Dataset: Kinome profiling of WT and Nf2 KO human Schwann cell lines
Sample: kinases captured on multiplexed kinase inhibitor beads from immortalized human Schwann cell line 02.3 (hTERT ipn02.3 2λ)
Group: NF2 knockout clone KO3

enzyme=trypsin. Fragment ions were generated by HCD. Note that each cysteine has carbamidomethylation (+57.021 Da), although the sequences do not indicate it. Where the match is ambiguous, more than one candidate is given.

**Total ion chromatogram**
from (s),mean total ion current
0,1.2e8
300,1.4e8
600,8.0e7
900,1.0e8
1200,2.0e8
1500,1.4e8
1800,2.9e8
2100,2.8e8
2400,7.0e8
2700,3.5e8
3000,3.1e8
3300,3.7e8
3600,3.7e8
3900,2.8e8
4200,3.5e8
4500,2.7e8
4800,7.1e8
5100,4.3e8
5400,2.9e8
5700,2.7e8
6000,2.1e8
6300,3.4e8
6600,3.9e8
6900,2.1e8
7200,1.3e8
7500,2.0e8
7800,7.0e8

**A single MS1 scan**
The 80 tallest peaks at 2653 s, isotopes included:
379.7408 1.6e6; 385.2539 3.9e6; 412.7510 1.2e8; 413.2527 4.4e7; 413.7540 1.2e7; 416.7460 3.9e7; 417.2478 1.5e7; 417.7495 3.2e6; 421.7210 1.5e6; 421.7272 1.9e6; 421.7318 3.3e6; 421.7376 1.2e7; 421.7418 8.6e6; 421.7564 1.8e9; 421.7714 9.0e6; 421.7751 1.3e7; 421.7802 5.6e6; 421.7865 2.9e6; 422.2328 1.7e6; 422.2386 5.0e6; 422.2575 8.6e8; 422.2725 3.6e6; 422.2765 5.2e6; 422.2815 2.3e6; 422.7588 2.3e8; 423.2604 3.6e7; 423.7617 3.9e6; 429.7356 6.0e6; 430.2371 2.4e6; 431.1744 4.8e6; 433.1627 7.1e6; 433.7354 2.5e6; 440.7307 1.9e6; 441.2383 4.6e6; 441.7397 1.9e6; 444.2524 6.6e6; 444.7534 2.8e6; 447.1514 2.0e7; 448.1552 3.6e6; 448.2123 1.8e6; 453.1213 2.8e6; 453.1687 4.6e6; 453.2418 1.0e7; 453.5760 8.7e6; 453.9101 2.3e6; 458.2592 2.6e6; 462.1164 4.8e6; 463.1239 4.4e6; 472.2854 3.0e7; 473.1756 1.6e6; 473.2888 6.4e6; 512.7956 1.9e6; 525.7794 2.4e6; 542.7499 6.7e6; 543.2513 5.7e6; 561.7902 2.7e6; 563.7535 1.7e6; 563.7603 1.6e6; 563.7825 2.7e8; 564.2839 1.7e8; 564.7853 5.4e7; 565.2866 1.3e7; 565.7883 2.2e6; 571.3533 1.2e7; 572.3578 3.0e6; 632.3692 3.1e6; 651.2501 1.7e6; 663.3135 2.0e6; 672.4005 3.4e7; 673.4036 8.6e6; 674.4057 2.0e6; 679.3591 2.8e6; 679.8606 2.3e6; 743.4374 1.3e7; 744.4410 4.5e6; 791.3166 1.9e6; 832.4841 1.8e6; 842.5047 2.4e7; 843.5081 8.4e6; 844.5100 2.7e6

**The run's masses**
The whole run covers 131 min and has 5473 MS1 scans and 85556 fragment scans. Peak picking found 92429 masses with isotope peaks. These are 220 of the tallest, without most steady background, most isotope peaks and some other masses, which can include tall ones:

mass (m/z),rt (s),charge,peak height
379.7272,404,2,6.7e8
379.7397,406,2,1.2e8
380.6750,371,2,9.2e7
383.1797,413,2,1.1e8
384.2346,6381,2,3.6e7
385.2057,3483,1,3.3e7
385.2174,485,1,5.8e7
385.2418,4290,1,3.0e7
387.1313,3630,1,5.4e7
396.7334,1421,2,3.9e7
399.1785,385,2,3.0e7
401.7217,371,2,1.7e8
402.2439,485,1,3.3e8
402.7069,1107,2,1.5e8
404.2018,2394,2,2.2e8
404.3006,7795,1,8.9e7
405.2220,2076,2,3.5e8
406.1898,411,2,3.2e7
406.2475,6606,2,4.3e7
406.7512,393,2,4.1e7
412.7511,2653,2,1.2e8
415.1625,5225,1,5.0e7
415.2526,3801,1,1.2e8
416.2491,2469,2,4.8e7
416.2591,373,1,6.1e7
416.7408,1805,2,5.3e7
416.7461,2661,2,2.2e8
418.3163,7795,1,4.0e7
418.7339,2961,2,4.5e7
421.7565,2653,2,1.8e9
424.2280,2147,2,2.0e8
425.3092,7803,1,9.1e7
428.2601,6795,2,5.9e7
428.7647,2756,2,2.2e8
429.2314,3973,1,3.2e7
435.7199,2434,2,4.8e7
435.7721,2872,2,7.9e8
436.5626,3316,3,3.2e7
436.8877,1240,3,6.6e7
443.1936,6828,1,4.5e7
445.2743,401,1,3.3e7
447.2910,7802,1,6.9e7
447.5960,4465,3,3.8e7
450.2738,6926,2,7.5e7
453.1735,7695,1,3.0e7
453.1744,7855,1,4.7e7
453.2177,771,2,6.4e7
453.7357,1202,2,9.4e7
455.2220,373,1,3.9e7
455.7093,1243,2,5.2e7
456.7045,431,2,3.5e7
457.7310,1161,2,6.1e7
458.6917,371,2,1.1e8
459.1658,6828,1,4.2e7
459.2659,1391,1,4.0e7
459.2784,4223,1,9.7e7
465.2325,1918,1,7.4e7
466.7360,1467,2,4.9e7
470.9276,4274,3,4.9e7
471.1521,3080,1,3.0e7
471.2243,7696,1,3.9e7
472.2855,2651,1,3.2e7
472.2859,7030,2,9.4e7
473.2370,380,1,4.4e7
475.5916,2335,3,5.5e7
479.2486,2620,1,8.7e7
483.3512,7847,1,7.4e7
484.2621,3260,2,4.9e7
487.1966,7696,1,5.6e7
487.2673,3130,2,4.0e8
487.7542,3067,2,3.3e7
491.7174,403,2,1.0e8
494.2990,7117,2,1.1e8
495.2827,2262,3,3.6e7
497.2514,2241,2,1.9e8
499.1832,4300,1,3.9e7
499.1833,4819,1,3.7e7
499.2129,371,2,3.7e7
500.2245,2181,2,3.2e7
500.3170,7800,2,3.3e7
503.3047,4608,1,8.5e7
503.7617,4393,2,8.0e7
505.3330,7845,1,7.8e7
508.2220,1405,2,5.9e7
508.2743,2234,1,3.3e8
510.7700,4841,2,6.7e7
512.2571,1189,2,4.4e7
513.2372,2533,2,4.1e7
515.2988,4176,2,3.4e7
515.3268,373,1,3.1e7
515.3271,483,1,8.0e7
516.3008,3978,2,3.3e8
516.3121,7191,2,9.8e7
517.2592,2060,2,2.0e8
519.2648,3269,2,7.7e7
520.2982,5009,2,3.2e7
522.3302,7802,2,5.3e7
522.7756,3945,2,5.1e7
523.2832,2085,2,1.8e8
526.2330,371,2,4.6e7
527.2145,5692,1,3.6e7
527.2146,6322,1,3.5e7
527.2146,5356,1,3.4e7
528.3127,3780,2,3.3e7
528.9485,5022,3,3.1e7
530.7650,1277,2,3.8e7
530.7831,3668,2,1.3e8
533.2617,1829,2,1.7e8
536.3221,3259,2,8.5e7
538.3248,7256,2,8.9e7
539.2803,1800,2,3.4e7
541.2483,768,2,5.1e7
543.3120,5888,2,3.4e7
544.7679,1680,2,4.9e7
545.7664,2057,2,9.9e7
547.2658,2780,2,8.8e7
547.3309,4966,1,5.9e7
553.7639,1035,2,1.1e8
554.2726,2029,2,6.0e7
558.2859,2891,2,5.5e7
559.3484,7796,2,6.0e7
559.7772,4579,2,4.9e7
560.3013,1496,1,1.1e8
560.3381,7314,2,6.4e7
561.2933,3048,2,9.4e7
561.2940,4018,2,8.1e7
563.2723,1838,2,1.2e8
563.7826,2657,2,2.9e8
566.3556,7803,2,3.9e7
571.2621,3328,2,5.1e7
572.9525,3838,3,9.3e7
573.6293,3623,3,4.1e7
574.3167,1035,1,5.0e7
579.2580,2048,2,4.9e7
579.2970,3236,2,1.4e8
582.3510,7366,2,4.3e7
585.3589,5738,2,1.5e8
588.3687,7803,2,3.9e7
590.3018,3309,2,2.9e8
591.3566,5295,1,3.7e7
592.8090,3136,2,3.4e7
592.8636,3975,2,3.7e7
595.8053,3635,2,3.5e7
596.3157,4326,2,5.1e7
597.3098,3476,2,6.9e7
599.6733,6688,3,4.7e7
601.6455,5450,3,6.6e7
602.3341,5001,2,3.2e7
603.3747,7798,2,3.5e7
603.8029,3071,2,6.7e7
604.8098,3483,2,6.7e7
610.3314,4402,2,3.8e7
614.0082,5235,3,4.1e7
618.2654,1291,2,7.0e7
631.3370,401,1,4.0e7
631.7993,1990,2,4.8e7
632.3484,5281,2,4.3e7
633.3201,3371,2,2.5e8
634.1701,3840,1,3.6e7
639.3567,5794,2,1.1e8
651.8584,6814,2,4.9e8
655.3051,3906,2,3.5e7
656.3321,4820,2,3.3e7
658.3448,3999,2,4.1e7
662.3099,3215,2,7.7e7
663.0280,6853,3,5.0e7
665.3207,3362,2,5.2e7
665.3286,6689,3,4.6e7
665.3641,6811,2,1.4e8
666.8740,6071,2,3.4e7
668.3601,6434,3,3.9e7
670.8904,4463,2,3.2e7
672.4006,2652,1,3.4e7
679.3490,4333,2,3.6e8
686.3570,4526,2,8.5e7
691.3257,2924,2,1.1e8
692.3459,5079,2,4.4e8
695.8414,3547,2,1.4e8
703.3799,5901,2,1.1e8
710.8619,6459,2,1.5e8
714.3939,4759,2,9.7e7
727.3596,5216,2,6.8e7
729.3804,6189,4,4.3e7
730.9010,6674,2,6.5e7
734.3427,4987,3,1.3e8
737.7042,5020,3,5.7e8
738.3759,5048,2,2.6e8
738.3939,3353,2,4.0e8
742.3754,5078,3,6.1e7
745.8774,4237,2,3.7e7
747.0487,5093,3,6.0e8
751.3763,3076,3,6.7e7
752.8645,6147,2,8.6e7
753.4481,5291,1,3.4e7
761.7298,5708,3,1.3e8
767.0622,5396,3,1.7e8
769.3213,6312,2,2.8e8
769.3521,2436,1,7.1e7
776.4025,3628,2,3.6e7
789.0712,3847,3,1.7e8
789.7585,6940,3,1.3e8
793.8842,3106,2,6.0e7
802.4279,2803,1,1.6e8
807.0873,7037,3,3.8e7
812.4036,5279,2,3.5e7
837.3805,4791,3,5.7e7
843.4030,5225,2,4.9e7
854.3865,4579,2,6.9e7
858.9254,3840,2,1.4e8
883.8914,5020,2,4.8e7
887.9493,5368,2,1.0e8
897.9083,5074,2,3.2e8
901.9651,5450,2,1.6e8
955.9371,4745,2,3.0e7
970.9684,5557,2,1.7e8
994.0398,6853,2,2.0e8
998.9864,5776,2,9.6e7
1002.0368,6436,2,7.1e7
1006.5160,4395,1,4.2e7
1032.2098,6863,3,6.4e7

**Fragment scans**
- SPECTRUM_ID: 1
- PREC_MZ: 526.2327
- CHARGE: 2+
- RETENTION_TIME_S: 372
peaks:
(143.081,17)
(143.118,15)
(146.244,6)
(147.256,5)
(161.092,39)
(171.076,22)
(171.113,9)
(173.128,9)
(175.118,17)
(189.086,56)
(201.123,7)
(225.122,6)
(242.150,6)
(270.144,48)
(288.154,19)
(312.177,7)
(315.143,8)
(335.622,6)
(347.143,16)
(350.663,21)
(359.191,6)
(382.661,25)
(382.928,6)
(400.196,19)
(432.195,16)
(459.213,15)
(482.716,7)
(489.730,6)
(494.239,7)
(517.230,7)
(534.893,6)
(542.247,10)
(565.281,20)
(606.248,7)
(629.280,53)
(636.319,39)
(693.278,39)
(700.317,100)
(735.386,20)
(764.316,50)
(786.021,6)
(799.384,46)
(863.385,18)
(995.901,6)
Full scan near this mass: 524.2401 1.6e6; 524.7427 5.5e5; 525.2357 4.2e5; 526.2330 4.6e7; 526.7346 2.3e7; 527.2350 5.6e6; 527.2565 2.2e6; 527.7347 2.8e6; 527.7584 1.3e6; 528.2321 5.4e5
Ion assignments:
- 175.118: y1+ +R
- 312.177: y2+ +H
- 459.213: y3+ +M[+15.9949]
- 606.248: y4+ +M[+15.9949]
- 693.278: y5+ +S
- 347.143: y5++
- 764.316: y6+ +A
- 382.661: y6++
- 863.385: y7+ +V
- 432.195: y7++
- 482.716: y8++ +T
- 189.086: b2+ +ST
- 288.154: b3+ +V
- 359.191: b4+ +A
- 542.247: y4-CH4SO+
- 629.280: y5-CH4SO+
- 315.143: y5-CH4SO++
- 700.317: y6-CH4SO+
- 350.663: y6-CH4SO++
- 799.384: y7-CH4SO+
- 400.196: y7-CH4SO++
- 171.076: b2-H2O+
- 270.144: b3-H2O+
- 161.092: a2+
- 494.239: precursor-CH4SO++
- 517.230: precursor-H2O++
- 143.118: int. VA-CO
- 171.113: int. VA
- 173.128: int. TV-CO
- 201.123: int. TV
Peptide call: STVASM[+15.9949]M[+15.9949]HR 0.99
From: Calcium/calmodulin-dependent protein kinase type II subunit delta (CAMK2D, Q13557) (or a close relative)

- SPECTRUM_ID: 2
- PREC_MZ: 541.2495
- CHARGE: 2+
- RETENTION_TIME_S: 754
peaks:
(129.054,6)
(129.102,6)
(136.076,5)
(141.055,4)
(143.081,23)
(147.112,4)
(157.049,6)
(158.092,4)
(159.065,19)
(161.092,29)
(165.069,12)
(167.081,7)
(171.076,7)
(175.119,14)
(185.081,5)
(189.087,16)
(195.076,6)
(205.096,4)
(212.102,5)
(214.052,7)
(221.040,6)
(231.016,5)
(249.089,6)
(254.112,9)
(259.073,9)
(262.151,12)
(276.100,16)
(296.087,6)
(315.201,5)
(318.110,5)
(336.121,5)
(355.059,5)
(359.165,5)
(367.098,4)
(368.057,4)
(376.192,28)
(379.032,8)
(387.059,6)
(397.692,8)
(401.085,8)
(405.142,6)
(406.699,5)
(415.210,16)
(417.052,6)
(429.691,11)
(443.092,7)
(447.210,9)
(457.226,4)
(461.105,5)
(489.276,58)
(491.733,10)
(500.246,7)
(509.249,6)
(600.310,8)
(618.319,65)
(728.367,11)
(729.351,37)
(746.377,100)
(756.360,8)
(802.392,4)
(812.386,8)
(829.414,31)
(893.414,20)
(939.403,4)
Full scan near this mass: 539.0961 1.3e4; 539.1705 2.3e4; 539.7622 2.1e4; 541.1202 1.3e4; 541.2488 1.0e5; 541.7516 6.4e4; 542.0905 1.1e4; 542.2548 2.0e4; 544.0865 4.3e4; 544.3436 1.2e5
Ion assignments:
- 175.119: y1+ +R
- 262.151: y2+ +S
- 376.192: y3+ +N
- 489.276: y4+ +L
- 618.319: y5+ +E
- 746.377: y6+ +Q
- 893.414: y7+ +M[+15.9949]
- 447.210: y7++
- 189.087: b2+ +ST
- 336.121: b3+ +M[+15.9949]
- 158.092: y1-NH3+
- 359.165: y3-NH3+
- 600.310: y5-H2O+
- 728.367: y6-H2O+
- 729.351: y6-NH3+
- 829.414: y7-CH4SO+
- 415.210: y7-CH4SO++
- 171.076: b2-H2O+
- 318.110: b3-H2O+
- 161.092: a2+
- 509.249: precursor-CH4SO++
- 249.089: int. TM[+15.9949]
- 276.100: int. M[+15.9949]Q
- 405.142: int. M[+15.9949]QE
Peptide call: STM[+15.9949]QELNSR 0.99
From: Keratin, type I cytoskeletal 9 (KRT9, P35527) (or a close relative), a common contaminant

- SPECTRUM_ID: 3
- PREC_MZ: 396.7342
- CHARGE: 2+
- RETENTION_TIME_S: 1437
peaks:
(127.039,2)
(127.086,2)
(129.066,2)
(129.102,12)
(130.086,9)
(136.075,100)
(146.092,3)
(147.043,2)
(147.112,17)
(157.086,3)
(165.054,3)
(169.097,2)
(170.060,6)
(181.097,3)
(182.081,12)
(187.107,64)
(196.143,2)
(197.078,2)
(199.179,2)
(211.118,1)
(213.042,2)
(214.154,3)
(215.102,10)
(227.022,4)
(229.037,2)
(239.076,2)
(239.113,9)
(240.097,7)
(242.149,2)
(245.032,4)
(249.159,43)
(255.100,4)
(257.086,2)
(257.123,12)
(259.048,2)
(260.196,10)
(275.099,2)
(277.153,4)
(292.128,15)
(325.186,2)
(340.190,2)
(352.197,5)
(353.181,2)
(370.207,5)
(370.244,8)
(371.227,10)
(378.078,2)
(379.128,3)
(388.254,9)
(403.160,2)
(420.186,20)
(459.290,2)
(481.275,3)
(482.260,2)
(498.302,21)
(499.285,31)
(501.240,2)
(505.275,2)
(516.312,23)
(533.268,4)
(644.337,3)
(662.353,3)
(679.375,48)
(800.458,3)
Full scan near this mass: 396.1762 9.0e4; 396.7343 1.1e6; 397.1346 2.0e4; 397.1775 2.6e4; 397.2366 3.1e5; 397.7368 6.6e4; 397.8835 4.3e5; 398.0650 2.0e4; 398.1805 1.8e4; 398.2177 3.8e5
Ion assignments:
- 147.112: y1+ +K
- 260.196: y2+ +I
- 388.254: y3+ +Q
- 459.290: y4+ +A
- 516.312: y5+ +G
- 679.375: y6+ +Y
- 340.190: y6++
- 277.153: b2+ +LY
- 533.268: b5+ +GAQ
- 129.102: y1-H2O+
- 130.086: y1-NH3+
- 370.244: y3-H2O+
- 371.227: y3-NH3+
- 499.285: y5-NH3+
- 662.353: y6-NH3+
- 249.159: a2+
- 505.275: a5+
- 129.066: int. GA
- 214.154: int. QI-CO
- 242.149: int. QI
- 257.123: int. GAQ
- 292.128: int. YGA
- 370.207: int. GAQI
- 420.186: int. YGAQ
- 136.075: immonium Y
Peptide call: LYGAQIK 0.99
From: CBY1-interacting BAR domain-containing protein 2 (CIBAR2, Q6ZTR7)

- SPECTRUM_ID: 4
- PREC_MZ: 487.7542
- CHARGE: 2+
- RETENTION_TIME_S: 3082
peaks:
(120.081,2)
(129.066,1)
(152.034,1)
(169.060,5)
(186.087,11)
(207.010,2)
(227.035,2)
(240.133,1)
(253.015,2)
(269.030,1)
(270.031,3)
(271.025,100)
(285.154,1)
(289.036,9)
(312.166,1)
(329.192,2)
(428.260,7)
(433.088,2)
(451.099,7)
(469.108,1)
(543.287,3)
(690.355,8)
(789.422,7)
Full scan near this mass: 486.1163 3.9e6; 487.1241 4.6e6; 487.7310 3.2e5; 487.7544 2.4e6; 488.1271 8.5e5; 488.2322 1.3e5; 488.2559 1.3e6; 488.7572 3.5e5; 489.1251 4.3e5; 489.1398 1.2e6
Ion assignments:
- 329.192: y3+ +GPR
- 428.260: y4+ +V
- 543.287: y5+ +D
- 690.355: y6+ +F
- 789.422: y7+ +V
- 186.087: b2+ +GQ
- 285.154: b3+ +V
- 312.166: y3-NH3+
- 169.060: b2-NH3+
- 120.081: immonium F
Peptide call: GQVFDVGPR 0.99
From: Mitogen-activated protein kinase 1 (MAPK1, P28482)

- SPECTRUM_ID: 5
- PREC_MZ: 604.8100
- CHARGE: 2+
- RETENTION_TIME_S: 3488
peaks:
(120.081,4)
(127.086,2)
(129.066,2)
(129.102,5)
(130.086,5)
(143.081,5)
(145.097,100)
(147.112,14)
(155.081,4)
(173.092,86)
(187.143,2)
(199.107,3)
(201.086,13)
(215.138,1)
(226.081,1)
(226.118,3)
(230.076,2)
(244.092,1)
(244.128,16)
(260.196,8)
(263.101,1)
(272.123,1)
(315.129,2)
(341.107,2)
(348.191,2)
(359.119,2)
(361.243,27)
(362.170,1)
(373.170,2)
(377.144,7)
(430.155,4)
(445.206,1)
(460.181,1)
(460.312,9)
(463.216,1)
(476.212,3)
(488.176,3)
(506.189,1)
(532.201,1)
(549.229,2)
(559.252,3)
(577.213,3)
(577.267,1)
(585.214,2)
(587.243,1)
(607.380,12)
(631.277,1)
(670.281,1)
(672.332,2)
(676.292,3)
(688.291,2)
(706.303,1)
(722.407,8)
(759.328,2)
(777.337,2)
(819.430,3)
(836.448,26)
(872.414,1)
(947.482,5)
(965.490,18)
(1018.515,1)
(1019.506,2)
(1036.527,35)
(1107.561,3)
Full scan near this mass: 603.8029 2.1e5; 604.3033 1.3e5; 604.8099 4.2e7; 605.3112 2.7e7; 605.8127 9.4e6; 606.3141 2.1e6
Ion assignments:
- 147.112: y1+ +K
- 260.196: y2+ +L
- 361.243: y3+ +T
- 460.312: y4+ +V
- 607.380: y5+ +F
- 722.407: y6+ +D
- 836.448: y7+ +N
- 965.490: y8+ +E
- 1036.527: y9+ +A
- 1107.561: y10+ +A
- 173.092: b2+ +TA
- 244.128: b3+ +A
- 373.170: b4+ +E
- 129.102: y1-H2O+
- 130.086: y1-NH3+
- 819.430: y7-NH3+
- 947.482: y8-H2O+
- 1018.515: y9-H2O+
- 1019.506: y9-NH3+
- 155.081: b2-H2O+
- 226.118: b3-H2O+
- 585.214: b6-NH3+
- 145.097: a2+
- 143.081: int. AA
- 187.143: int. TL-CO
- 201.086: int. AE
- 215.138: int. TL
- 226.081: int. EN-H2O
- 230.076: int. ND
- 244.092: int. EN
- 263.101: int. DF
- 272.123: int. AAE
- 315.129: int. AEN
- 341.107: int. END-H2O
- 348.191: int. FVT
- 359.119: int. END
- 362.170: int. DFV
- 377.144: int. NDF
- 430.155: int. AEND
- 463.216: int. DFVT
- 476.212: int. NDFV
- 506.189: int. ENDF
- 120.081: immonium F
Peptide call: TAAENDFVTLK 0.99
From: Keratin, type II cytoskeletal 2 epidermal (KRT2, P35908) (or a close relative), a common contaminant

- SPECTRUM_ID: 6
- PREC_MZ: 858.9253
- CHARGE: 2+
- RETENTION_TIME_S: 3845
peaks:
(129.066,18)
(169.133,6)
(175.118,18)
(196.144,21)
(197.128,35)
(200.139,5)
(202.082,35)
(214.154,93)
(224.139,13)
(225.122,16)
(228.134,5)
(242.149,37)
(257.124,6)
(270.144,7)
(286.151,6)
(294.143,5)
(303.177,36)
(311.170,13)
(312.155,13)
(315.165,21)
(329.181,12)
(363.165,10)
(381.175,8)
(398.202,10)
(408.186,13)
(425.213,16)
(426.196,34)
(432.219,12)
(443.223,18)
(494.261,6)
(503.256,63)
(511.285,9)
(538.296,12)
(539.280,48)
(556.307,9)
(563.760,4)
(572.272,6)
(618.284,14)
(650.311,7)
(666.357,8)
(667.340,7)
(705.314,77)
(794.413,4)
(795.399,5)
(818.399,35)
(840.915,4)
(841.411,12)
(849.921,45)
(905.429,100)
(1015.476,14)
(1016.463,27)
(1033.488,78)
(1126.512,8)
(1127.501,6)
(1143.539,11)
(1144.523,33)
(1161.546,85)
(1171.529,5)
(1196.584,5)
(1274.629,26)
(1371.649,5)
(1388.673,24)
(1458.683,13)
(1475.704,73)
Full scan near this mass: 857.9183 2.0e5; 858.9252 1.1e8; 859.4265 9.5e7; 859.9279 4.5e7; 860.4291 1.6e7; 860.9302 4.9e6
Ion assignments:
- 175.118: y1+ +R
- 303.177: y2+ +Q
- 432.219: y3+ +E
- 503.256: y4+ +A
- 618.284: y5+ +D
- 705.314: y6+ +S
- 818.399: y7+ +I
- 905.429: y8+ +S
- 1033.488: y9+ +Q
- 1161.546: y10+ +Q
- 1274.629: y11+ +L
- 1388.673: y12+ +N
- 1475.704: y13+ +S
- 242.149: b2+ +QI
- 329.181: b3+ +S
- 443.223: b4+ +N
- 556.307: b5+ +L
- 286.151: y2-NH3+
- 1015.476: y9-H2O+
- 1016.463: y9-NH3+
- 1143.539: y10-H2O+
- 1144.523: y10-NH3+
- 572.272: y10-H2O++
- 1371.649: y12-NH3+
- 1458.683: y13-NH3+
- 224.139: b2-H2O+
- 225.122: b2-NH3+
- 311.170: b3-H2O+
- 312.155: b3-NH3+
- 425.213: b4-H2O+
- 426.196: b4-NH3+
- 538.296: b5-H2O+
- 539.280: b5-NH3+
- 666.357: b6-H2O+
- 667.340: b6-NH3+
- 794.413: b7-H2O+
- 795.399: b7-NH3+
- 1196.584: b11-H2O+
- 214.154: a2+
- 849.921: precursor-H2O++
- 200.139: int. NL-CO
- 202.082: int. SN
- 228.134: int. NL
- 257.124: int. QQ
- 315.165: int. ISN
Peptide call: QISNLQQSISDAEQR 0.99
From: Keratin, type II cytoskeletal 1 (KRT1, P04264) (or a close relative), a common contaminant

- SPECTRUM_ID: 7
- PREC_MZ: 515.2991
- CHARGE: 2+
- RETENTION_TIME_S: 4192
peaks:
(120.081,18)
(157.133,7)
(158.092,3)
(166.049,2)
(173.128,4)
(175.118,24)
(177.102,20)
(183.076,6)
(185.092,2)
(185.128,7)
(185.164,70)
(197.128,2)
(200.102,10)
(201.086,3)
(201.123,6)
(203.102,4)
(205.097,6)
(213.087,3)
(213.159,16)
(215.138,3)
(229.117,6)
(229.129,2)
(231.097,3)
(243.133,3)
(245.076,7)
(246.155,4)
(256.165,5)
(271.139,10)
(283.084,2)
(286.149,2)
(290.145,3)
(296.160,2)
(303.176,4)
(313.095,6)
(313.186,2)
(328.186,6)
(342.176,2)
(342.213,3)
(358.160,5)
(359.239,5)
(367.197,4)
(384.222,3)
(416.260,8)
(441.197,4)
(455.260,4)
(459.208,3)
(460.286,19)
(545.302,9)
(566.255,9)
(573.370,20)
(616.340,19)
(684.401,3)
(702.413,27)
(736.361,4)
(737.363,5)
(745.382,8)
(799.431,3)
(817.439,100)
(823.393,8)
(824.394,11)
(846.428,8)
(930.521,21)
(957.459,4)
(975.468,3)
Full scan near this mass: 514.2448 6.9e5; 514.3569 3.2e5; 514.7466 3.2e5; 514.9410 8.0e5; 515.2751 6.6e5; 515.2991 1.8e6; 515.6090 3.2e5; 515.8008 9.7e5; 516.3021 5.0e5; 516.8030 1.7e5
Ion assignments:
- 175.118: y1+ +R
- 246.155: y2+ +A
- 359.239: y3+ +L
- 460.286: y4+ +T
- 573.370: y5+ +L
- 702.413: y6+ +E
- 817.439: y7+ +D
- 930.521: y8+ +L
- 213.159: b2+ +VL
- 328.186: b3+ +D
- 158.092: y1-NH3+
- 229.129: y2-NH3+
- 342.213: y3-NH3+
- 684.401: y6-H2O+
- 799.431: y7-H2O+
- 185.164: a2+
- 157.133: int. LA-CO
- 185.128: int. LA
- 197.128: int. LT-H2O
- 201.123: int. LD-CO
- 215.138: int. LT
- 229.117: int. LD
- 243.133: int. EL
- 245.076: int. DE
- 358.160: int. LDE
- 459.208: int. DELT
Peptide call: VLDELTLAR 0.99
From: Keratin, type I cytoskeletal 14 (KRT14, P02533) (or a close relative), a common contaminant
Probable co-eluting peptide: AQALAIETEAELQR/3 at m/z 514.94, with b2+ 200.102, b3+ 271.139, y2+ 303.176, b4+ 384.222, y3+ 416.260, b5+ 455.260, y4+ 545.302, y5+ 616.340, y6+ 745.382, y7+ 846.428, y8+ 975.468

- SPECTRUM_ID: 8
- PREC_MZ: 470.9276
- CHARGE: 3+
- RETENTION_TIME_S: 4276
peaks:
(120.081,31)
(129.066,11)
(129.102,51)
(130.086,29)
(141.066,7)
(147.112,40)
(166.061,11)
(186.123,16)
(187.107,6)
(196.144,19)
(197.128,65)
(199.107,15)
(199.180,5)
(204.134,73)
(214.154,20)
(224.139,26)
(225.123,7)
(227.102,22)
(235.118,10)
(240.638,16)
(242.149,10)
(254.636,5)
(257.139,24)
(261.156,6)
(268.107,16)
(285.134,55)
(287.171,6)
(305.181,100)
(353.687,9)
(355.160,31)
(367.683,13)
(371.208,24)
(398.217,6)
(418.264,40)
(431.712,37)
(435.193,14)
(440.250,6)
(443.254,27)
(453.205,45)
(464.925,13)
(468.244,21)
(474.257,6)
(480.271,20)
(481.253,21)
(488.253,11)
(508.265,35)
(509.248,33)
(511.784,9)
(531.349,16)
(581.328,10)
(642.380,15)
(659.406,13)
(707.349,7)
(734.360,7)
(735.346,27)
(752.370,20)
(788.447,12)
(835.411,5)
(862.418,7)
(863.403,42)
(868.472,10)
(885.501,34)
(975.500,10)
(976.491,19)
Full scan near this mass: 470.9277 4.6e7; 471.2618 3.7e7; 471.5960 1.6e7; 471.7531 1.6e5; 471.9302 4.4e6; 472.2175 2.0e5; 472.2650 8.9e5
Ion assignments:
- 147.112: y1+ +K
- 204.134: y2+ +G
- 305.181: y3+ +T
- 418.264: y4+ +I
- 531.349: y5+ +L
- 659.406: y6+ +Q
- 788.447: y7+ +E
- 885.501: y8+ +P
- 443.254: y8++
- 511.784: y9++ +H
- 242.149: b2+ +QL
- 752.370: b6+
- 129.102: y1-H2O+
- 130.086: y1-NH3+
- 186.123: y2-H2O+
- 187.107: y2-NH3+
- 287.171: y3-H2O+
- 642.380: y6-NH3+
- 868.472: y8-NH3+
- 224.139: b2-H2O+
- 225.123: b2-NH3+
- 371.208: b3-H2O+
- 508.265: b4-H2O+
- 509.248: b4-NH3+
- 254.636: b4-H2O++
- 734.360: b6-H2O+
- 735.346: b6-NH3+
- 367.683: b6-H2O++
- 862.418: b7-H2O+
- 863.403: b7-NH3+
- 431.712: b7-H2O++
- 975.500: b8-H2O+
- 976.491: b8-NH3+
- 488.253: b8-H2O++
- 214.154: a2+
- 464.925: precursor-H2O+++
- 199.107: int. PE-CO
- 227.102: int. PE
- 235.118: int. HP
- 257.139: int. FH-CO
- 285.134: int. FH
- 355.160: int. PEQ
- 398.217: int. LFH
- 468.244: int. PEQL
- 581.328: int. PEQLI
- 120.081: immonium F
Peptide call: QLFHPEQLITGK 0.80 / QIFHPEQLITGK 0.15
The I/L forms fit the peaks equally well.
From: Tubulin alpha-1A chain (TUBA1A, Q71U36) (or a close relative)

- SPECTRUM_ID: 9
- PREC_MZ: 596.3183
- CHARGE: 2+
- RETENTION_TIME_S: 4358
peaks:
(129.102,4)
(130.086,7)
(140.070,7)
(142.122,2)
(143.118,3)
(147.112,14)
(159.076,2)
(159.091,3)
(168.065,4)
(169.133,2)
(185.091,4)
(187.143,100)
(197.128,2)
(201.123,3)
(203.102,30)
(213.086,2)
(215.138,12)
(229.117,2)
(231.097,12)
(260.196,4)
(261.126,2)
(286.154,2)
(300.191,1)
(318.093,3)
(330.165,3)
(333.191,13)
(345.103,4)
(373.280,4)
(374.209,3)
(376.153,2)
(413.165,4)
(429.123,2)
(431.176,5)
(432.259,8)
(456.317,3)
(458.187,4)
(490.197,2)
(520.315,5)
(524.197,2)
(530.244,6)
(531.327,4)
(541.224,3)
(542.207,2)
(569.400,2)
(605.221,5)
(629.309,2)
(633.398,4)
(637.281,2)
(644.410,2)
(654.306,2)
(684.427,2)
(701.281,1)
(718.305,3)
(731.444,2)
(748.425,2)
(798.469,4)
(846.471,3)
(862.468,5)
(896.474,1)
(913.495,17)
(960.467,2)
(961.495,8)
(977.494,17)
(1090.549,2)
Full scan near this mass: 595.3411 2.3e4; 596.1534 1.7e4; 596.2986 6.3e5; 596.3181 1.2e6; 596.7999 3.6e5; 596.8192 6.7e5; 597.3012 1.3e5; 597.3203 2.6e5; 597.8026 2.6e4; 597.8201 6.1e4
Ion assignments:
- 147.112: y1+ +K
- 260.196: y2+ +I
- 373.280: y3+ +L
- 520.315: y4+ +M[+15.9949]
- 633.398: y5+ +I
- 748.425: y6+ +D
- 862.468: y7+ +N
- 977.494: y8+ +N[+0.9840]
- 215.138: b2+ +TL
- 330.165: b3+ +N[+0.9840]
- 129.102: y1-H2O+
- 130.086: y1-NH3+
- 456.317: y4-CH4SO+
- 569.400: y5-CH4SO+
- 684.427: y6-CH4SO+
- 798.469: y7-CH4SO+
- 913.495: y8-CH4SO+
- 960.467: y8-NH3+
- 197.128: b2-H2O+
- 541.224: b5-H2O+
- 542.207: b5-NH3+
- 654.306: b6-H2O+
- 187.143: a2+
- 201.123: int. LN[+0.9840]-CO
- 229.117: int. LN[+0.9840]
- 261.126: int. IM[+15.9949]
- 345.103: int. N[+0.9840]ND
- 374.209: int. IM[+15.9949]L
- 376.153: int. DIM[+15.9949]
- 458.187: int. LN[+0.9840]ND
- 490.197: int. NDIM[+15.9949]
Peptide call: TLN[+0.9840]NDIM[+15.9949]LIK 0.99
From: Serine protease 1 (PRSS1, P07477)

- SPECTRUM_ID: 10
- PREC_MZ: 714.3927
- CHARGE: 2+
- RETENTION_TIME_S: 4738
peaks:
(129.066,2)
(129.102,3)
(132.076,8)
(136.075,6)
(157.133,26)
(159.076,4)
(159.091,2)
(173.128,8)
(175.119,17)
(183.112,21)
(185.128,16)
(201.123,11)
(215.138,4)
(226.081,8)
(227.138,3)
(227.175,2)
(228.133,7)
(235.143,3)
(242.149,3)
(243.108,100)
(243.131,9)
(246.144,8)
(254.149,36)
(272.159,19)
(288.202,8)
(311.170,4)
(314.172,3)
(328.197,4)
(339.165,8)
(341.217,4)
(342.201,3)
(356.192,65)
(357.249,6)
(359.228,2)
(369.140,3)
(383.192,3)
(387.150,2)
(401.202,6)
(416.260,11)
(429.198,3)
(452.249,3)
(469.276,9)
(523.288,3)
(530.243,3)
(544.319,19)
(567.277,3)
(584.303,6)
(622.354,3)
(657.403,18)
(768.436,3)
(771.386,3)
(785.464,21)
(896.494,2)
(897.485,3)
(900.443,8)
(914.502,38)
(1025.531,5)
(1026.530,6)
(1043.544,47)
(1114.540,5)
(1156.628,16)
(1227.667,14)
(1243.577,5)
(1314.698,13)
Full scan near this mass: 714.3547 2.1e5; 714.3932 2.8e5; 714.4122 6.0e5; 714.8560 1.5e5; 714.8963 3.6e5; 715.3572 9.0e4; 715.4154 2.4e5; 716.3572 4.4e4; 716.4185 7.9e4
Ion assignments:
- 175.119: y1+ +R
- 416.260: y3+ +IQ
- 544.319: y4+ +Q
- 657.403: y5+ +I
- 1314.698: y11+
- 242.149: b2+ +IQ
- 356.192: b3+ +N
- 339.165: b3-NH3+
- 328.197: a3+
Peptide call: IQNNPFGIQIQR 0.98
From: Probable maltase-glucoamylase 2 (MGAM2, Q2M2H8)
Probable co-eluting peptide: ALEDVDYVQTFK/2 at m/z 714.35, with b2+ 185.128, b3+ 314.172, b4+ 429.198, y4+ 523.288, y5+ 622.354, y7+ 900.443, y9+ 1114.540, y10+ 1243.577

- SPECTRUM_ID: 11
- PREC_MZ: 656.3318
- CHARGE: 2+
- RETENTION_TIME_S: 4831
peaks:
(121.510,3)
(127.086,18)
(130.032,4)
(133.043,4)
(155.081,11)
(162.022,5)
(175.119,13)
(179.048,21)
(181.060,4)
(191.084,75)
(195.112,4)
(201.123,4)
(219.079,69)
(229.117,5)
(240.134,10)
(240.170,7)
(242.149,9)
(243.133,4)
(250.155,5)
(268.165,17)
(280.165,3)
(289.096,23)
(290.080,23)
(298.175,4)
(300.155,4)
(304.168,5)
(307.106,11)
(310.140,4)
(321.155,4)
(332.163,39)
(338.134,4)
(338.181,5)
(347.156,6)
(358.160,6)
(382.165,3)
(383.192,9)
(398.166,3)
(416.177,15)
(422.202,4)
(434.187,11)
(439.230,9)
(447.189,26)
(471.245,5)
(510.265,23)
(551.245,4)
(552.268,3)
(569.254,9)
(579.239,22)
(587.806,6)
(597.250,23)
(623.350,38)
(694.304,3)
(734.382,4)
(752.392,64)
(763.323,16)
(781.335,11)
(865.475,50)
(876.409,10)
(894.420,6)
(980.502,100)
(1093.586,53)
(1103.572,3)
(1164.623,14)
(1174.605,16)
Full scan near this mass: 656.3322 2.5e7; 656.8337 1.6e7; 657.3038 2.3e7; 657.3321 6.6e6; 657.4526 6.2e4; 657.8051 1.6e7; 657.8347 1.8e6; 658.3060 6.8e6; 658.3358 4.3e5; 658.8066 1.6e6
Ion assignments:
- 175.119: y1+ +R
- 338.181: y2+ +Y
- 439.230: y3+ +T
- 510.265: y4+ +A
- 623.350: y5+ +I
- 752.392: y6+ +E
- 865.475: y7+ +I
- 980.502: y8+ +D
- 1093.586: y9+ +L
- 1164.623: y10+ +A
- 219.079: b2+ +M[+15.9949]A
- 332.163: b3+ +L
- 447.189: b4+ +D
- 321.155: y2-NH3+
- 422.202: y3-NH3+
- 734.382: y6-H2O+
- 155.081: b2-CH4SO+
- 268.165: b3-CH4SO+
- 383.192: b4-CH4SO+
- 191.084: a2+
- 304.168: a3+
- 201.123: int. LD-CO
- 229.117: int. LD
- 243.133: int. IE
- 300.155: int. ALD
- 358.160: int. DIE
- 471.245: int. LDIE
Peptide call: M[+15.9949]ALDIEIATYR 0.99
From: Vimentin (VIM, P08670) (or a close relative)

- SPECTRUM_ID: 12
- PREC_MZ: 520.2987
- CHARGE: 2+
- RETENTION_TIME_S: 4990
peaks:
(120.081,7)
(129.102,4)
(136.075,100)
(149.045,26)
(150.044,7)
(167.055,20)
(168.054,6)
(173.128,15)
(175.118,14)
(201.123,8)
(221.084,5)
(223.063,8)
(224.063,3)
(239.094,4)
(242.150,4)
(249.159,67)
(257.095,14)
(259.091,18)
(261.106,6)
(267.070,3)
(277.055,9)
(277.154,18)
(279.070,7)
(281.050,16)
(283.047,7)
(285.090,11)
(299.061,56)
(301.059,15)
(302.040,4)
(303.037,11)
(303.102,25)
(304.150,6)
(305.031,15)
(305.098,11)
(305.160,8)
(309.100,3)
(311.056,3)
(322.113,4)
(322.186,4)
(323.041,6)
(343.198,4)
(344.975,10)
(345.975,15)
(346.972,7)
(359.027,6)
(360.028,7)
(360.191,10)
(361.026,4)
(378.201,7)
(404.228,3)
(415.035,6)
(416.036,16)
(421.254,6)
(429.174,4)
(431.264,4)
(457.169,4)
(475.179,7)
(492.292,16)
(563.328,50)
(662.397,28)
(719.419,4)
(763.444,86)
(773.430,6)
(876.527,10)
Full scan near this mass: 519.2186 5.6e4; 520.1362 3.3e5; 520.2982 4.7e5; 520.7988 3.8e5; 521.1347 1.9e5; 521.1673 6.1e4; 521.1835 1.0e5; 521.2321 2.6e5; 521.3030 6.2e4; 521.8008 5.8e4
Ion assignments:
- 175.118: y1+ +R
- 322.186: y2+ +F
- 421.254: y3+ +V
- 492.292: y4+ +A
- 563.328: y5+ +A
- 662.397: y6+ +V
- 763.444: y7+ +T
- 876.527: y8+ +L
- 277.154: b2+ +YL
- 378.201: b3+ +T
- 305.160: y2-NH3+
- 404.228: y3-NH3+
- 360.191: b3-H2O+
- 249.159: a2+
- 173.128: int. TV-CO
- 201.123: int. TV
- 242.150: int. VAA
- 343.198: int. TVAA
- 120.081: immonium F
- 136.075: immonium Y
Peptide call: YLTVAAVFR 0.99
From: Tubulin beta chain (TUBB, P07437) (or a close relative)

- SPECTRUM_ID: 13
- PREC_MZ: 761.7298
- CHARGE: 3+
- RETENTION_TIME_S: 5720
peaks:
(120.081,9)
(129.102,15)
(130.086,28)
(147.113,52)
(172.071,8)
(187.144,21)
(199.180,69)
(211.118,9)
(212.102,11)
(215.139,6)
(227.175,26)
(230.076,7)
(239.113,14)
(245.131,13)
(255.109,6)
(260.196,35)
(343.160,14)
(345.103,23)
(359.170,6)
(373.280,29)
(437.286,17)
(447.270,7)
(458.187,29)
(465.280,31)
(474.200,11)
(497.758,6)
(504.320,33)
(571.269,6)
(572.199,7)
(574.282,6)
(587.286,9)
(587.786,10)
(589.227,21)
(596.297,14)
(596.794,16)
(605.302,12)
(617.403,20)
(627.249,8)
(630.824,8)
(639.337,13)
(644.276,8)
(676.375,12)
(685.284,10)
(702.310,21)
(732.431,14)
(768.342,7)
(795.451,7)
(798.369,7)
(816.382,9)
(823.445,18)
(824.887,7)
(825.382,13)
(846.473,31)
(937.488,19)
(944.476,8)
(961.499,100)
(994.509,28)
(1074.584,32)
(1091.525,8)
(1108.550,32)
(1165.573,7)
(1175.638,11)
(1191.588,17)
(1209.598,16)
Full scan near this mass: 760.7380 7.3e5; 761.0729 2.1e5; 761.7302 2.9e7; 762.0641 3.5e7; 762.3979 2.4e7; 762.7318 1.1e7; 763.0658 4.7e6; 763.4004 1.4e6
Ion assignments:
- 147.113: y1+ +K
- 260.196: y2+ +I
- 373.280: y3+ +L
- 187.144: y3++
- 504.320: y4+ +M
- 617.403: y5+ +I
- 732.431: y6+ +D
- 846.473: y7+ +N
- 961.499: y8+ +D
- 1074.584: y9+ +L
- 1175.638: y10+ +T
- 227.175: b2+ +II
- 465.280: b4+ +TH
- 676.375: b6+ +PN
- 823.445: b7+ +F
- 937.488: b8+ +N
- 994.509: b9+ +G
- 497.758: b9++
- 1108.550: b10+ +N
- 1209.598: b11+ +T
- 605.302: b11++
- 129.102: y1-H2O+
- 130.086: y1-NH3+
- 944.476: y8-NH3+
- 447.270: b4-H2O+
- 1091.525: b10-NH3+
- 1191.588: b11-H2O+
- 596.297: b11-H2O++
- 596.794: b11-NH3++
- 824.887: b15-H2O++
- 825.382: b15-NH3++
- 199.180: a2+
- 437.286: a4+
- 795.451: a7+
- 172.071: int. NG
- 211.118: int. TH-CO
- 212.102: int. PN
- 215.139: int. IT
- 230.076: int. DN
- 239.113: int. TH
- 245.131: int. IM
- 343.160: int. LDN
- 345.103: int. DND
- 359.170: int. PNF
- 458.187: int. LDND
- 474.200: int. NDIM
- 644.276: int. PNFNGN
- 120.081: immonium F
Peptide call: IITHPNFNGNTLDNDIMLIK 0.99
From: Trypsin (P00761, Sus scrofa), a common contaminant

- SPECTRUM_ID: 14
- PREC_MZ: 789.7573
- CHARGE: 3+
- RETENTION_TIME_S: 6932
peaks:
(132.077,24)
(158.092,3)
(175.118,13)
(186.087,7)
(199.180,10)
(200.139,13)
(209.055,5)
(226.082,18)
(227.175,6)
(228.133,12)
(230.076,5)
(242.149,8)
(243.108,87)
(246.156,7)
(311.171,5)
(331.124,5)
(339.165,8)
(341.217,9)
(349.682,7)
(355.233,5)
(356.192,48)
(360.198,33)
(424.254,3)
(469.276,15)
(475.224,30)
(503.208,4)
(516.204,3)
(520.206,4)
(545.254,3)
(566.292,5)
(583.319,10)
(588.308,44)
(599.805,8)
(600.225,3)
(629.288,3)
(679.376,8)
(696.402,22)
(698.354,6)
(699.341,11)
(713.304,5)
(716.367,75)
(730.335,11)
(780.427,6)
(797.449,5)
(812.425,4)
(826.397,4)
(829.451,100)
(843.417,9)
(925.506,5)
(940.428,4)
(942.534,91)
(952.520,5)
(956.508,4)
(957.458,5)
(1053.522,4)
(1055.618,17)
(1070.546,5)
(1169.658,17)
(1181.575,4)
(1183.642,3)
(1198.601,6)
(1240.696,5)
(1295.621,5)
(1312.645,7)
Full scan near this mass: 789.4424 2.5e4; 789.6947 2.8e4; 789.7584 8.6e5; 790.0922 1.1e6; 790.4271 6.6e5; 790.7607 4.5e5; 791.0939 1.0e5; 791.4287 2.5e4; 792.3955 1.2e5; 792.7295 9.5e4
Ion assignments:
- 175.118: y1+ +R
- 246.156: y2+ +A
- 360.198: y3+ +N
- 475.224: y4+ +D
- 588.308: y5+ +I
- 716.367: y6+ +Q
- 829.451: y7+ +L
- 942.534: y8+ +L
- 1055.618: y9+ +I
- 1169.658: y10+ +N
- 1240.696: y11+ +A
- 243.108: b2+ +NQ
- 356.192: b3+ +I
- 469.276: b4+ +L
- 583.319: b5+ +N
- 696.402: b6+ +L
- 797.449: b7+ +T
- 1198.601: b11+
- 1312.645: b12+ +N
- 158.092: y1-NH3+
- 698.354: y6-H2O+
- 699.341: y6-NH3+
- 349.682: y6-H2O++
- 812.425: y7-NH3+
- 925.506: y8-NH3+
- 226.082: b2-NH3+
- 339.165: b3-NH3+
- 566.292: b5-NH3+
- 679.376: b6-NH3+
- 780.427: b7-NH3+
- 1181.575: b11-NH3+
- 1295.621: b12-NH3+
- 186.087: int. NA
- 199.180: int. IL-CO
- 200.139: int. LN-CO
- 227.175: int. IL
- 228.133: int. LN
- 230.076: int. DN
- 242.149: int. QI
- 331.124: int. TDN
- 341.217: int. ILN
- 355.233: int. QIL
Peptide call: NQILNLTTDNANILLQIDNAR 0.99
From: Keratin, type I cytoskeletal 10 (KRT10, P13645) (or a close relative), a common contaminant

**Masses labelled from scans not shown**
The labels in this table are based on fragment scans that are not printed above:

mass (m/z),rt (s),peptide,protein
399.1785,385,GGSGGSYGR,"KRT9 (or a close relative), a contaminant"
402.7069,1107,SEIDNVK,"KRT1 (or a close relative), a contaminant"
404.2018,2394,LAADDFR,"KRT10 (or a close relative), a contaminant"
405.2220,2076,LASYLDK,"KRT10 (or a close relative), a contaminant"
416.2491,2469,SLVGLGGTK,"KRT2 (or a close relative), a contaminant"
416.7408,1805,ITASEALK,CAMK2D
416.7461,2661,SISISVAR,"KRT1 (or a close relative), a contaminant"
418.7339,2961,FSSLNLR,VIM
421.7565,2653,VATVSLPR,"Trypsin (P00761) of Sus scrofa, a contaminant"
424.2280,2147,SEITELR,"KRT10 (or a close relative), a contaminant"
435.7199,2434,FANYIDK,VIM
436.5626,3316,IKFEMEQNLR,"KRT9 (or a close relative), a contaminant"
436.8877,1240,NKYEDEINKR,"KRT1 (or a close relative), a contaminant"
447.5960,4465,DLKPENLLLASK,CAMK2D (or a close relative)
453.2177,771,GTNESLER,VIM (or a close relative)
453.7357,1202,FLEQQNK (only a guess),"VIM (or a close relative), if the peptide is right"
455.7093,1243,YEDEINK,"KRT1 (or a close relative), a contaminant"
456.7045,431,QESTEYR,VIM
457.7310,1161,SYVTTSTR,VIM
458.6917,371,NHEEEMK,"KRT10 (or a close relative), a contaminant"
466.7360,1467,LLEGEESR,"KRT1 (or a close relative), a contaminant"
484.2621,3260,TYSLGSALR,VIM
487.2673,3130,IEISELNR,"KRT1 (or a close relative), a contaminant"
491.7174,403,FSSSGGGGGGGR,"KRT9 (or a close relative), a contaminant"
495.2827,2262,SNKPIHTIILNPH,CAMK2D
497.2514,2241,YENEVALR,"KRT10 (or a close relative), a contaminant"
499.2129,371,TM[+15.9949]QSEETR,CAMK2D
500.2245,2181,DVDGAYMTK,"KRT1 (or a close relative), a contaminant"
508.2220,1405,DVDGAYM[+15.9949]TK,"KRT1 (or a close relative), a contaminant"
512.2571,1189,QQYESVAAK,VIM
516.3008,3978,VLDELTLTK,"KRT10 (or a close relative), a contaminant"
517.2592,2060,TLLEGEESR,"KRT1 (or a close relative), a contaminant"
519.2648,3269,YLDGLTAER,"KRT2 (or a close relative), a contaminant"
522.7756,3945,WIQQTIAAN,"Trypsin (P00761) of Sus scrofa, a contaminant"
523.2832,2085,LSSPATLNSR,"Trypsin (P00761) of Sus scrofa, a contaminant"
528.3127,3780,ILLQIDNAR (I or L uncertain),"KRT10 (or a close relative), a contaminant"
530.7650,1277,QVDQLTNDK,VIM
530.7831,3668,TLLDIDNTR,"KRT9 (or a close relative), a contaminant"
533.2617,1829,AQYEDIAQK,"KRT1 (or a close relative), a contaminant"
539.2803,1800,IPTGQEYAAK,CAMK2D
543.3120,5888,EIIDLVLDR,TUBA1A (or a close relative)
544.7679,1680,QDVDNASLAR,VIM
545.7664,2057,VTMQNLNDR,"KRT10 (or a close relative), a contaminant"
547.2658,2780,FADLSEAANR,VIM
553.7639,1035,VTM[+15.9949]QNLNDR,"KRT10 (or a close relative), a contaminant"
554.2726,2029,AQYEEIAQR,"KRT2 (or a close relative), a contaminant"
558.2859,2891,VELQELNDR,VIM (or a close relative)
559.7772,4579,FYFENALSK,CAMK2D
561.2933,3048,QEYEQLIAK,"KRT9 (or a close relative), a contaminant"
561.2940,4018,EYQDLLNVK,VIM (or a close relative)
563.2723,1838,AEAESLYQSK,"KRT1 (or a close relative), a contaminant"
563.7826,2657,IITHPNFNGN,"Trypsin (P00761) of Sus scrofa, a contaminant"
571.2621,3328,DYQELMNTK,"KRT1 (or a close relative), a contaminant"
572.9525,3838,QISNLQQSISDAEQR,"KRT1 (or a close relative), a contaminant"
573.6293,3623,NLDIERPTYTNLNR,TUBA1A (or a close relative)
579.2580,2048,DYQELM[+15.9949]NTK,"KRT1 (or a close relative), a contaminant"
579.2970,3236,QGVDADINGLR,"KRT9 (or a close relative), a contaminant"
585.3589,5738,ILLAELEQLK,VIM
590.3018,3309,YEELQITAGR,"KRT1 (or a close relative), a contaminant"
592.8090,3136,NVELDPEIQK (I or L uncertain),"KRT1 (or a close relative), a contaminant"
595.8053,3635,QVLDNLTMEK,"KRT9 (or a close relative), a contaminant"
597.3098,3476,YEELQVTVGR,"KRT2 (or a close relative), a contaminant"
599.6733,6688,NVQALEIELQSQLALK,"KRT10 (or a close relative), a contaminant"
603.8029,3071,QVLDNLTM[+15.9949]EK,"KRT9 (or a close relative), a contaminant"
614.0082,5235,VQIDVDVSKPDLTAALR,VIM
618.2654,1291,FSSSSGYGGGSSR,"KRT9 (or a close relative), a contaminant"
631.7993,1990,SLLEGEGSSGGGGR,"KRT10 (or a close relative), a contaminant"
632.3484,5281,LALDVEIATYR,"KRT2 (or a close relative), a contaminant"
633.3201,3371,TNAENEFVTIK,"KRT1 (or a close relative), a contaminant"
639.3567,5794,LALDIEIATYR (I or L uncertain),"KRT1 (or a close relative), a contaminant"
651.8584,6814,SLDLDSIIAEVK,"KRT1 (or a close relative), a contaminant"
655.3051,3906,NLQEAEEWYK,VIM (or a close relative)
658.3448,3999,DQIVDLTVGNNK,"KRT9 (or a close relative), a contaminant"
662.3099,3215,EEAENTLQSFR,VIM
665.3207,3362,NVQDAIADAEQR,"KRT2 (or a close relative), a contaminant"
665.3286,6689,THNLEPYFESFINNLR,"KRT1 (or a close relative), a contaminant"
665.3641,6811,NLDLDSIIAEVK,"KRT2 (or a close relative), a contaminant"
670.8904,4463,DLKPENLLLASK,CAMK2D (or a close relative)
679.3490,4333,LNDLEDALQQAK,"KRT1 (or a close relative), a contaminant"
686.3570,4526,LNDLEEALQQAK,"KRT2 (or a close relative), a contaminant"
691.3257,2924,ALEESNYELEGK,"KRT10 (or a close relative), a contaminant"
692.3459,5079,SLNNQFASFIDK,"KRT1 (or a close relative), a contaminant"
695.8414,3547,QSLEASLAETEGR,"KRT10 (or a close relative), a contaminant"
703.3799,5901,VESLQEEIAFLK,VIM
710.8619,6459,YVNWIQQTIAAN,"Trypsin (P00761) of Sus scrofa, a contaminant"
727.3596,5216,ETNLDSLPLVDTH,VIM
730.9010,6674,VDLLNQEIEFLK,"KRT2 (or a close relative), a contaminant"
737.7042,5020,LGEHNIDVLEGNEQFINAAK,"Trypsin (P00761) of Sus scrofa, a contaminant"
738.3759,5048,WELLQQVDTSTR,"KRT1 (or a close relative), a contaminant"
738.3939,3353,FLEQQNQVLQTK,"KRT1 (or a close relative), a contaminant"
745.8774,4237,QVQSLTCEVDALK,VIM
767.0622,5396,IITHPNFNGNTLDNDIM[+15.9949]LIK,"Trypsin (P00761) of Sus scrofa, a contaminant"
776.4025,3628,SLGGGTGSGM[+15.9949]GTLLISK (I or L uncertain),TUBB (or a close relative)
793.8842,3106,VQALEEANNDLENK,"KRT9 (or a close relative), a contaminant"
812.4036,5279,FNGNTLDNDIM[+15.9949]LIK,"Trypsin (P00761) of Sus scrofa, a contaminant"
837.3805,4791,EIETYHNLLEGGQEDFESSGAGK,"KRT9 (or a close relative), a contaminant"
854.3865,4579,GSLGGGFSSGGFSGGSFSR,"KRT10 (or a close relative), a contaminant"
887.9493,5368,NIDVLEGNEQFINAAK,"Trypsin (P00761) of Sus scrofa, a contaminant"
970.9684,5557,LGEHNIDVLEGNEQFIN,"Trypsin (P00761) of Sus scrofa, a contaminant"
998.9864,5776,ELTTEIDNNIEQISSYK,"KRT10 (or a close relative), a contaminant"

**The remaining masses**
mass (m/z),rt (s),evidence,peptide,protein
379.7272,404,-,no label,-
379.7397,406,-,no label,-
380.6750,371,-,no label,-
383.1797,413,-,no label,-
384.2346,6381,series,"likely an ethoxylated polymer, one of a series 44.026 Da apart in neutral mass",-
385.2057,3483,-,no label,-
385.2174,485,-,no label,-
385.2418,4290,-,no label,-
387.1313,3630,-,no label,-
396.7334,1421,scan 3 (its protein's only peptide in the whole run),LYGAQIK,CIBAR2 (rests on one peptide)
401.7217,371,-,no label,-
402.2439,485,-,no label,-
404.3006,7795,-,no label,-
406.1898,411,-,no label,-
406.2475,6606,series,"likely an ethoxylated polymer, one of a series 44.026 Da apart in neutral mass",-
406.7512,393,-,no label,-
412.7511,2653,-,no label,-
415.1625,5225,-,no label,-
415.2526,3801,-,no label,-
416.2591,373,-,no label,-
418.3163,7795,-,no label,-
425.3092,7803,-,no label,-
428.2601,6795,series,"likely an ethoxylated polymer, one of a series 44.026 Da apart in neutral mass",-
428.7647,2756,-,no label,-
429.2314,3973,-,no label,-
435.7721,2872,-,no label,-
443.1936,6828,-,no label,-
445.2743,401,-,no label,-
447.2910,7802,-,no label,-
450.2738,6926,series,"likely an ethoxylated polymer, one of a series 44.026 Da apart in neutral mass",-
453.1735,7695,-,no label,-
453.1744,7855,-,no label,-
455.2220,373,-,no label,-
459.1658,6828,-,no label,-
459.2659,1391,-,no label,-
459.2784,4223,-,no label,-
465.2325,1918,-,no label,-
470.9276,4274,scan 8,QLFHPEQLITGK (I or L uncertain),TUBA1A (or a close relative)
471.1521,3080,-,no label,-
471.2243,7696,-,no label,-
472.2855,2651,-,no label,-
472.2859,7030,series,"likely an ethoxylated polymer, one of a series 44.026 Da apart in neutral mass",-
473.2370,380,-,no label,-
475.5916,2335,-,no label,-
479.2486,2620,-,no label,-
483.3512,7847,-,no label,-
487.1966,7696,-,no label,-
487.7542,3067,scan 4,GQVFDVGPR,MAPK1
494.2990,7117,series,"likely an ethoxylated polymer, one of a series 44.026 Da apart in neutral mass",-
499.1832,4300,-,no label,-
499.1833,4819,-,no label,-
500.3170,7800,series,"likely an ethoxylated polymer, one of a series 44.026 Da apart in neutral mass",-
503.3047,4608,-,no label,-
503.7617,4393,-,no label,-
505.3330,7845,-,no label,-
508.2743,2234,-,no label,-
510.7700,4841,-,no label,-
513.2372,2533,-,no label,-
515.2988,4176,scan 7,VLDELTLAR,"KRT14 (or a close relative), a contaminant"
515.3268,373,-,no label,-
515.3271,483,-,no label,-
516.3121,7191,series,"likely an ethoxylated polymer, one of a series 44.026 Da apart in neutral mass",-
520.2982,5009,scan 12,YLTVAAVFR,TUBB (or a close relative)
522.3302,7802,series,"likely an ethoxylated polymer, one of a series 44.026 Da apart in neutral mass",-
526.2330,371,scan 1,STVASM[+15.9949]M[+15.9949]HR,CAMK2D (or a close relative)
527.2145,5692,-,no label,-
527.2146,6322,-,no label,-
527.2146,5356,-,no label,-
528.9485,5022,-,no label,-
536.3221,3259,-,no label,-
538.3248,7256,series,"likely an ethoxylated polymer, one of a series 44.026 Da apart in neutral mass",-
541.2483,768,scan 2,STM[+15.9949]QELNSR,"KRT9 (or a close relative), a contaminant"
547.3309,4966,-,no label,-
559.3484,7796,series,"likely an ethoxylated polymer, one of a series 44.026 Da apart in neutral mass",-
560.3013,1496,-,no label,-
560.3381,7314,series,"likely an ethoxylated polymer, one of a series 44.026 Da apart in neutral mass",-
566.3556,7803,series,"likely an ethoxylated polymer, one of a series 44.026 Da apart in neutral mass",-
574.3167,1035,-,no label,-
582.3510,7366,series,"likely an ethoxylated polymer, one of a series 44.026 Da apart in neutral mass",-
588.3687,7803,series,"likely an ethoxylated polymer, one of a series 44.026 Da apart in neutral mass",-
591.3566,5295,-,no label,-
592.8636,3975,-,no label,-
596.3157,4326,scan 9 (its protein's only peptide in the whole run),TLN[+0.9840]NDIM[+15.9949]LIK,PRSS1 (rests on one peptide)
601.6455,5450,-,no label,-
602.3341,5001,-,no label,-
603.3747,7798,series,"likely an ethoxylated polymer, one of a series 44.026 Da apart in neutral mass",-
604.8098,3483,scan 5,TAAENDFVTLK,"KRT2 (or a close relative), a contaminant"
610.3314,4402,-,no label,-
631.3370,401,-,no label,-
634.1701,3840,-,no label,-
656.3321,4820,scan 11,M[+15.9949]ALDIEIATYR,VIM (or a close relative)
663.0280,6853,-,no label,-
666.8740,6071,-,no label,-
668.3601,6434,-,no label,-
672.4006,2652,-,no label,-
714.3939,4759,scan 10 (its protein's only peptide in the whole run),IQNNPFGIQIQR,MGAM2 (rests on one peptide)
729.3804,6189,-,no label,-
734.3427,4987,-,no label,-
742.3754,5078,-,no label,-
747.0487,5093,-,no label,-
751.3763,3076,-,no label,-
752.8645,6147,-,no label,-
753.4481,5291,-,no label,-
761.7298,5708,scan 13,IITHPNFNGNTLDNDIMLIK,"Trypsin (P00761) of Sus scrofa, a contaminant"
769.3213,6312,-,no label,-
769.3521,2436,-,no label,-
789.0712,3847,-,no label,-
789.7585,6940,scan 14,NQILNLTTDNANILLQIDNAR,"KRT10 (or a close relative), a contaminant"
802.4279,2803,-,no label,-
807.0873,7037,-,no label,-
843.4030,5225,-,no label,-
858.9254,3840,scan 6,QISNLQQSISDAEQR,"KRT1 (or a close relative), a contaminant"
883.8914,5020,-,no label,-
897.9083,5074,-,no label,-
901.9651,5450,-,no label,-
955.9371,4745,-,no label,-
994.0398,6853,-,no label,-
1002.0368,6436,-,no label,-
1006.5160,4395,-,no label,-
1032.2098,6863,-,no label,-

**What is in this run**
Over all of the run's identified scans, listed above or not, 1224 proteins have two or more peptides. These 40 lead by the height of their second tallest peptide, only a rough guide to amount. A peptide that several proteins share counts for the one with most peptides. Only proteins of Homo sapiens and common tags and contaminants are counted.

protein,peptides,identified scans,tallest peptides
"Trypsin (P00761, Sus scrofa), a common contaminant",55,343,1.8e9 5.7e8 2.9e8
"Keratin, type II cytoskeletal 1 (KRT1, P04264), a common contaminant",141,742,4.9e8 4.4e8 4.0e8
"Keratin, type I cytoskeletal 10 (KRT10, P13645), a common contaminant",106,514,3.5e8 3.3e8 3.2e8
"Keratin, type I cytoskeletal 9 (KRT9, P35527), a common contaminant",98,466,1.4e8 1.3e8 1.0e8
"Vimentin (VIM, P08670)",79,475,1.5e8 1.1e8 9.4e7
"Keratin, type II cytoskeletal 2 epidermal (KRT2, P35908), a common contaminant",85,297,1.4e8 8.5e7 7.7e7
"Calcium/calmodulin-dependent protein kinase type II subunit delta (CAMK2D, Q13557)",64,200,5.3e7 4.9e7 4.6e7
"Tubulin alpha-1A chain (TUBA1A, Q71U36) (or a close relative)",62,178,4.9e7 4.6e7 4.1e7
"Tubulin beta chain (TUBB, P07437)",65,207,3.6e7 3.2e7 2.6e7
"Mitogen-activated protein kinase 1 (MAPK1, P28482)",62,174,3.3e7 2.9e7 2.8e7
"Keratin, type I cytoskeletal 14 (KRT14, P02533), a common contaminant",41,131,3.4e7 2.3e7 1.3e7
"Transitional endoplasmic reticulum ATPase (VCP, P55072)",100,288,3.0e7 2.2e7 2.1e7
"Keratin, type II cytoskeletal 5 (KRT5, P13647), a common contaminant",39,108,2.2e7 2.2e7 1.9e7
"Cyclin-dependent kinase 4 (CDK4, P11802)",37,80,5.4e7 2.2e7 1.1e7
"ATP-citrate synthase (ACLY, P53396)",94,295,2.7e7 1.8e7 1.5e7
"Adenosine 5'-monophosphoramidase HINT1 (HINT1, P49773)",19,64,2.4e7 1.4e7 5.9e6
"Casein kinase II subunit alpha (CSNK2A1, P68400)",37,79,1.3e7 1.3e7 1.2e7
"Pyridoxal kinase (PDXK, O00764)",41,88,1.4e7 1.2e7 1.1e7
"Deoxycytidine kinase (DCK, P27707)",23,52,1.8e7 1.2e7 1.1e7
"cAMP-dependent protein kinase catalytic subunit alpha (PRKACA, P17612)",26,46,2.5e7 1.2e7 1.2e7
"Bifunctional phosphoribosylaminoimidazole carboxylase/phosphoribosylaminoimidazole succinocarboxamide synthetase (PAICS, P22234)",32,54,1.3e7 1.0e7 5.1e6
"Elongation factor 1-alpha 1 (EEF1A1, P68104) (or a close relative)",32,57,1.4e7 9.5e6 7.1e6
"Tyrosine-protein kinase Fyn (FYN, P06241)",34,66,9.6e6 9.3e6 6.2e6
"Serine/threonine-protein kinase Nek9 (NEK9, Q8TD19)",62,104,1.1e7 9.1e6 8.1e6
"cGMP-dependent protein kinase 1 (PRKG1, Q13976)",46,106,9.6e6 8.5e6 7.9e6
"MICOS complex subunit MIC60 (IMMT, Q16891)",68,129,8.3e6 8.2e6 7.8e6
"Importin-5 (IPO5, O00410)",83,199,9.5e6 8.0e6 7.7e6
"Actin, cytoplasmic 2 (ACTG1, P63261)",29,83,1.2e7 7.9e6 5.8e6
"Mitogen-activated protein kinase 14 (MAPK14, Q16539)",31,62,1.1e7 7.8e6 6.4e6
"Peroxisomal multifunctional enzyme type 2 (HSD17B4, P51659)",50,101,8.6e6 7.2e6 6.7e6
"Non-selective voltage-gated ion channel VDAC2 (VDAC2, P45880)",16,36,1.2e7 7.2e6 5.5e6
"Hornerin (HRNR, Q86YZ3), a common contaminant",43,72,1.2e7 6.9e6 6.0e6
"Major vault protein (MVP, Q14764)",75,166,7.2e6 6.2e6 5.0e6
"Tubulin alpha-1B chain (TUBA1B, P68363) (or a close relative)",3,7,1.2e7 6.2e6 9.1e4
"Keratin, type II cytoskeletal 6A (KRT6A, P02538), a common contaminant",22,43,6.5e6 6.1e6 5.3e6
"Adenine phosphoribosyltransferase (APRT, P07741)",14,22,6.3e6 6.1e6 5.6e6
"Casein kinase II subunit beta (CSNK2B, P67870)",17,44,2.1e7 5.9e6 5.1e6
"ADP/ATP translocase 2 (SLC25A5, P05141)",24,41,6.2e6 5.8e6 5.0e6
"Caveolin-1 (CAV1, Q03135)",13,21,6.0e6 5.8e6 3.5e6
"Tyrosine-protein kinase CSK (CSK, P41240)",30,63,6.0e6 5.7e6 5.7e6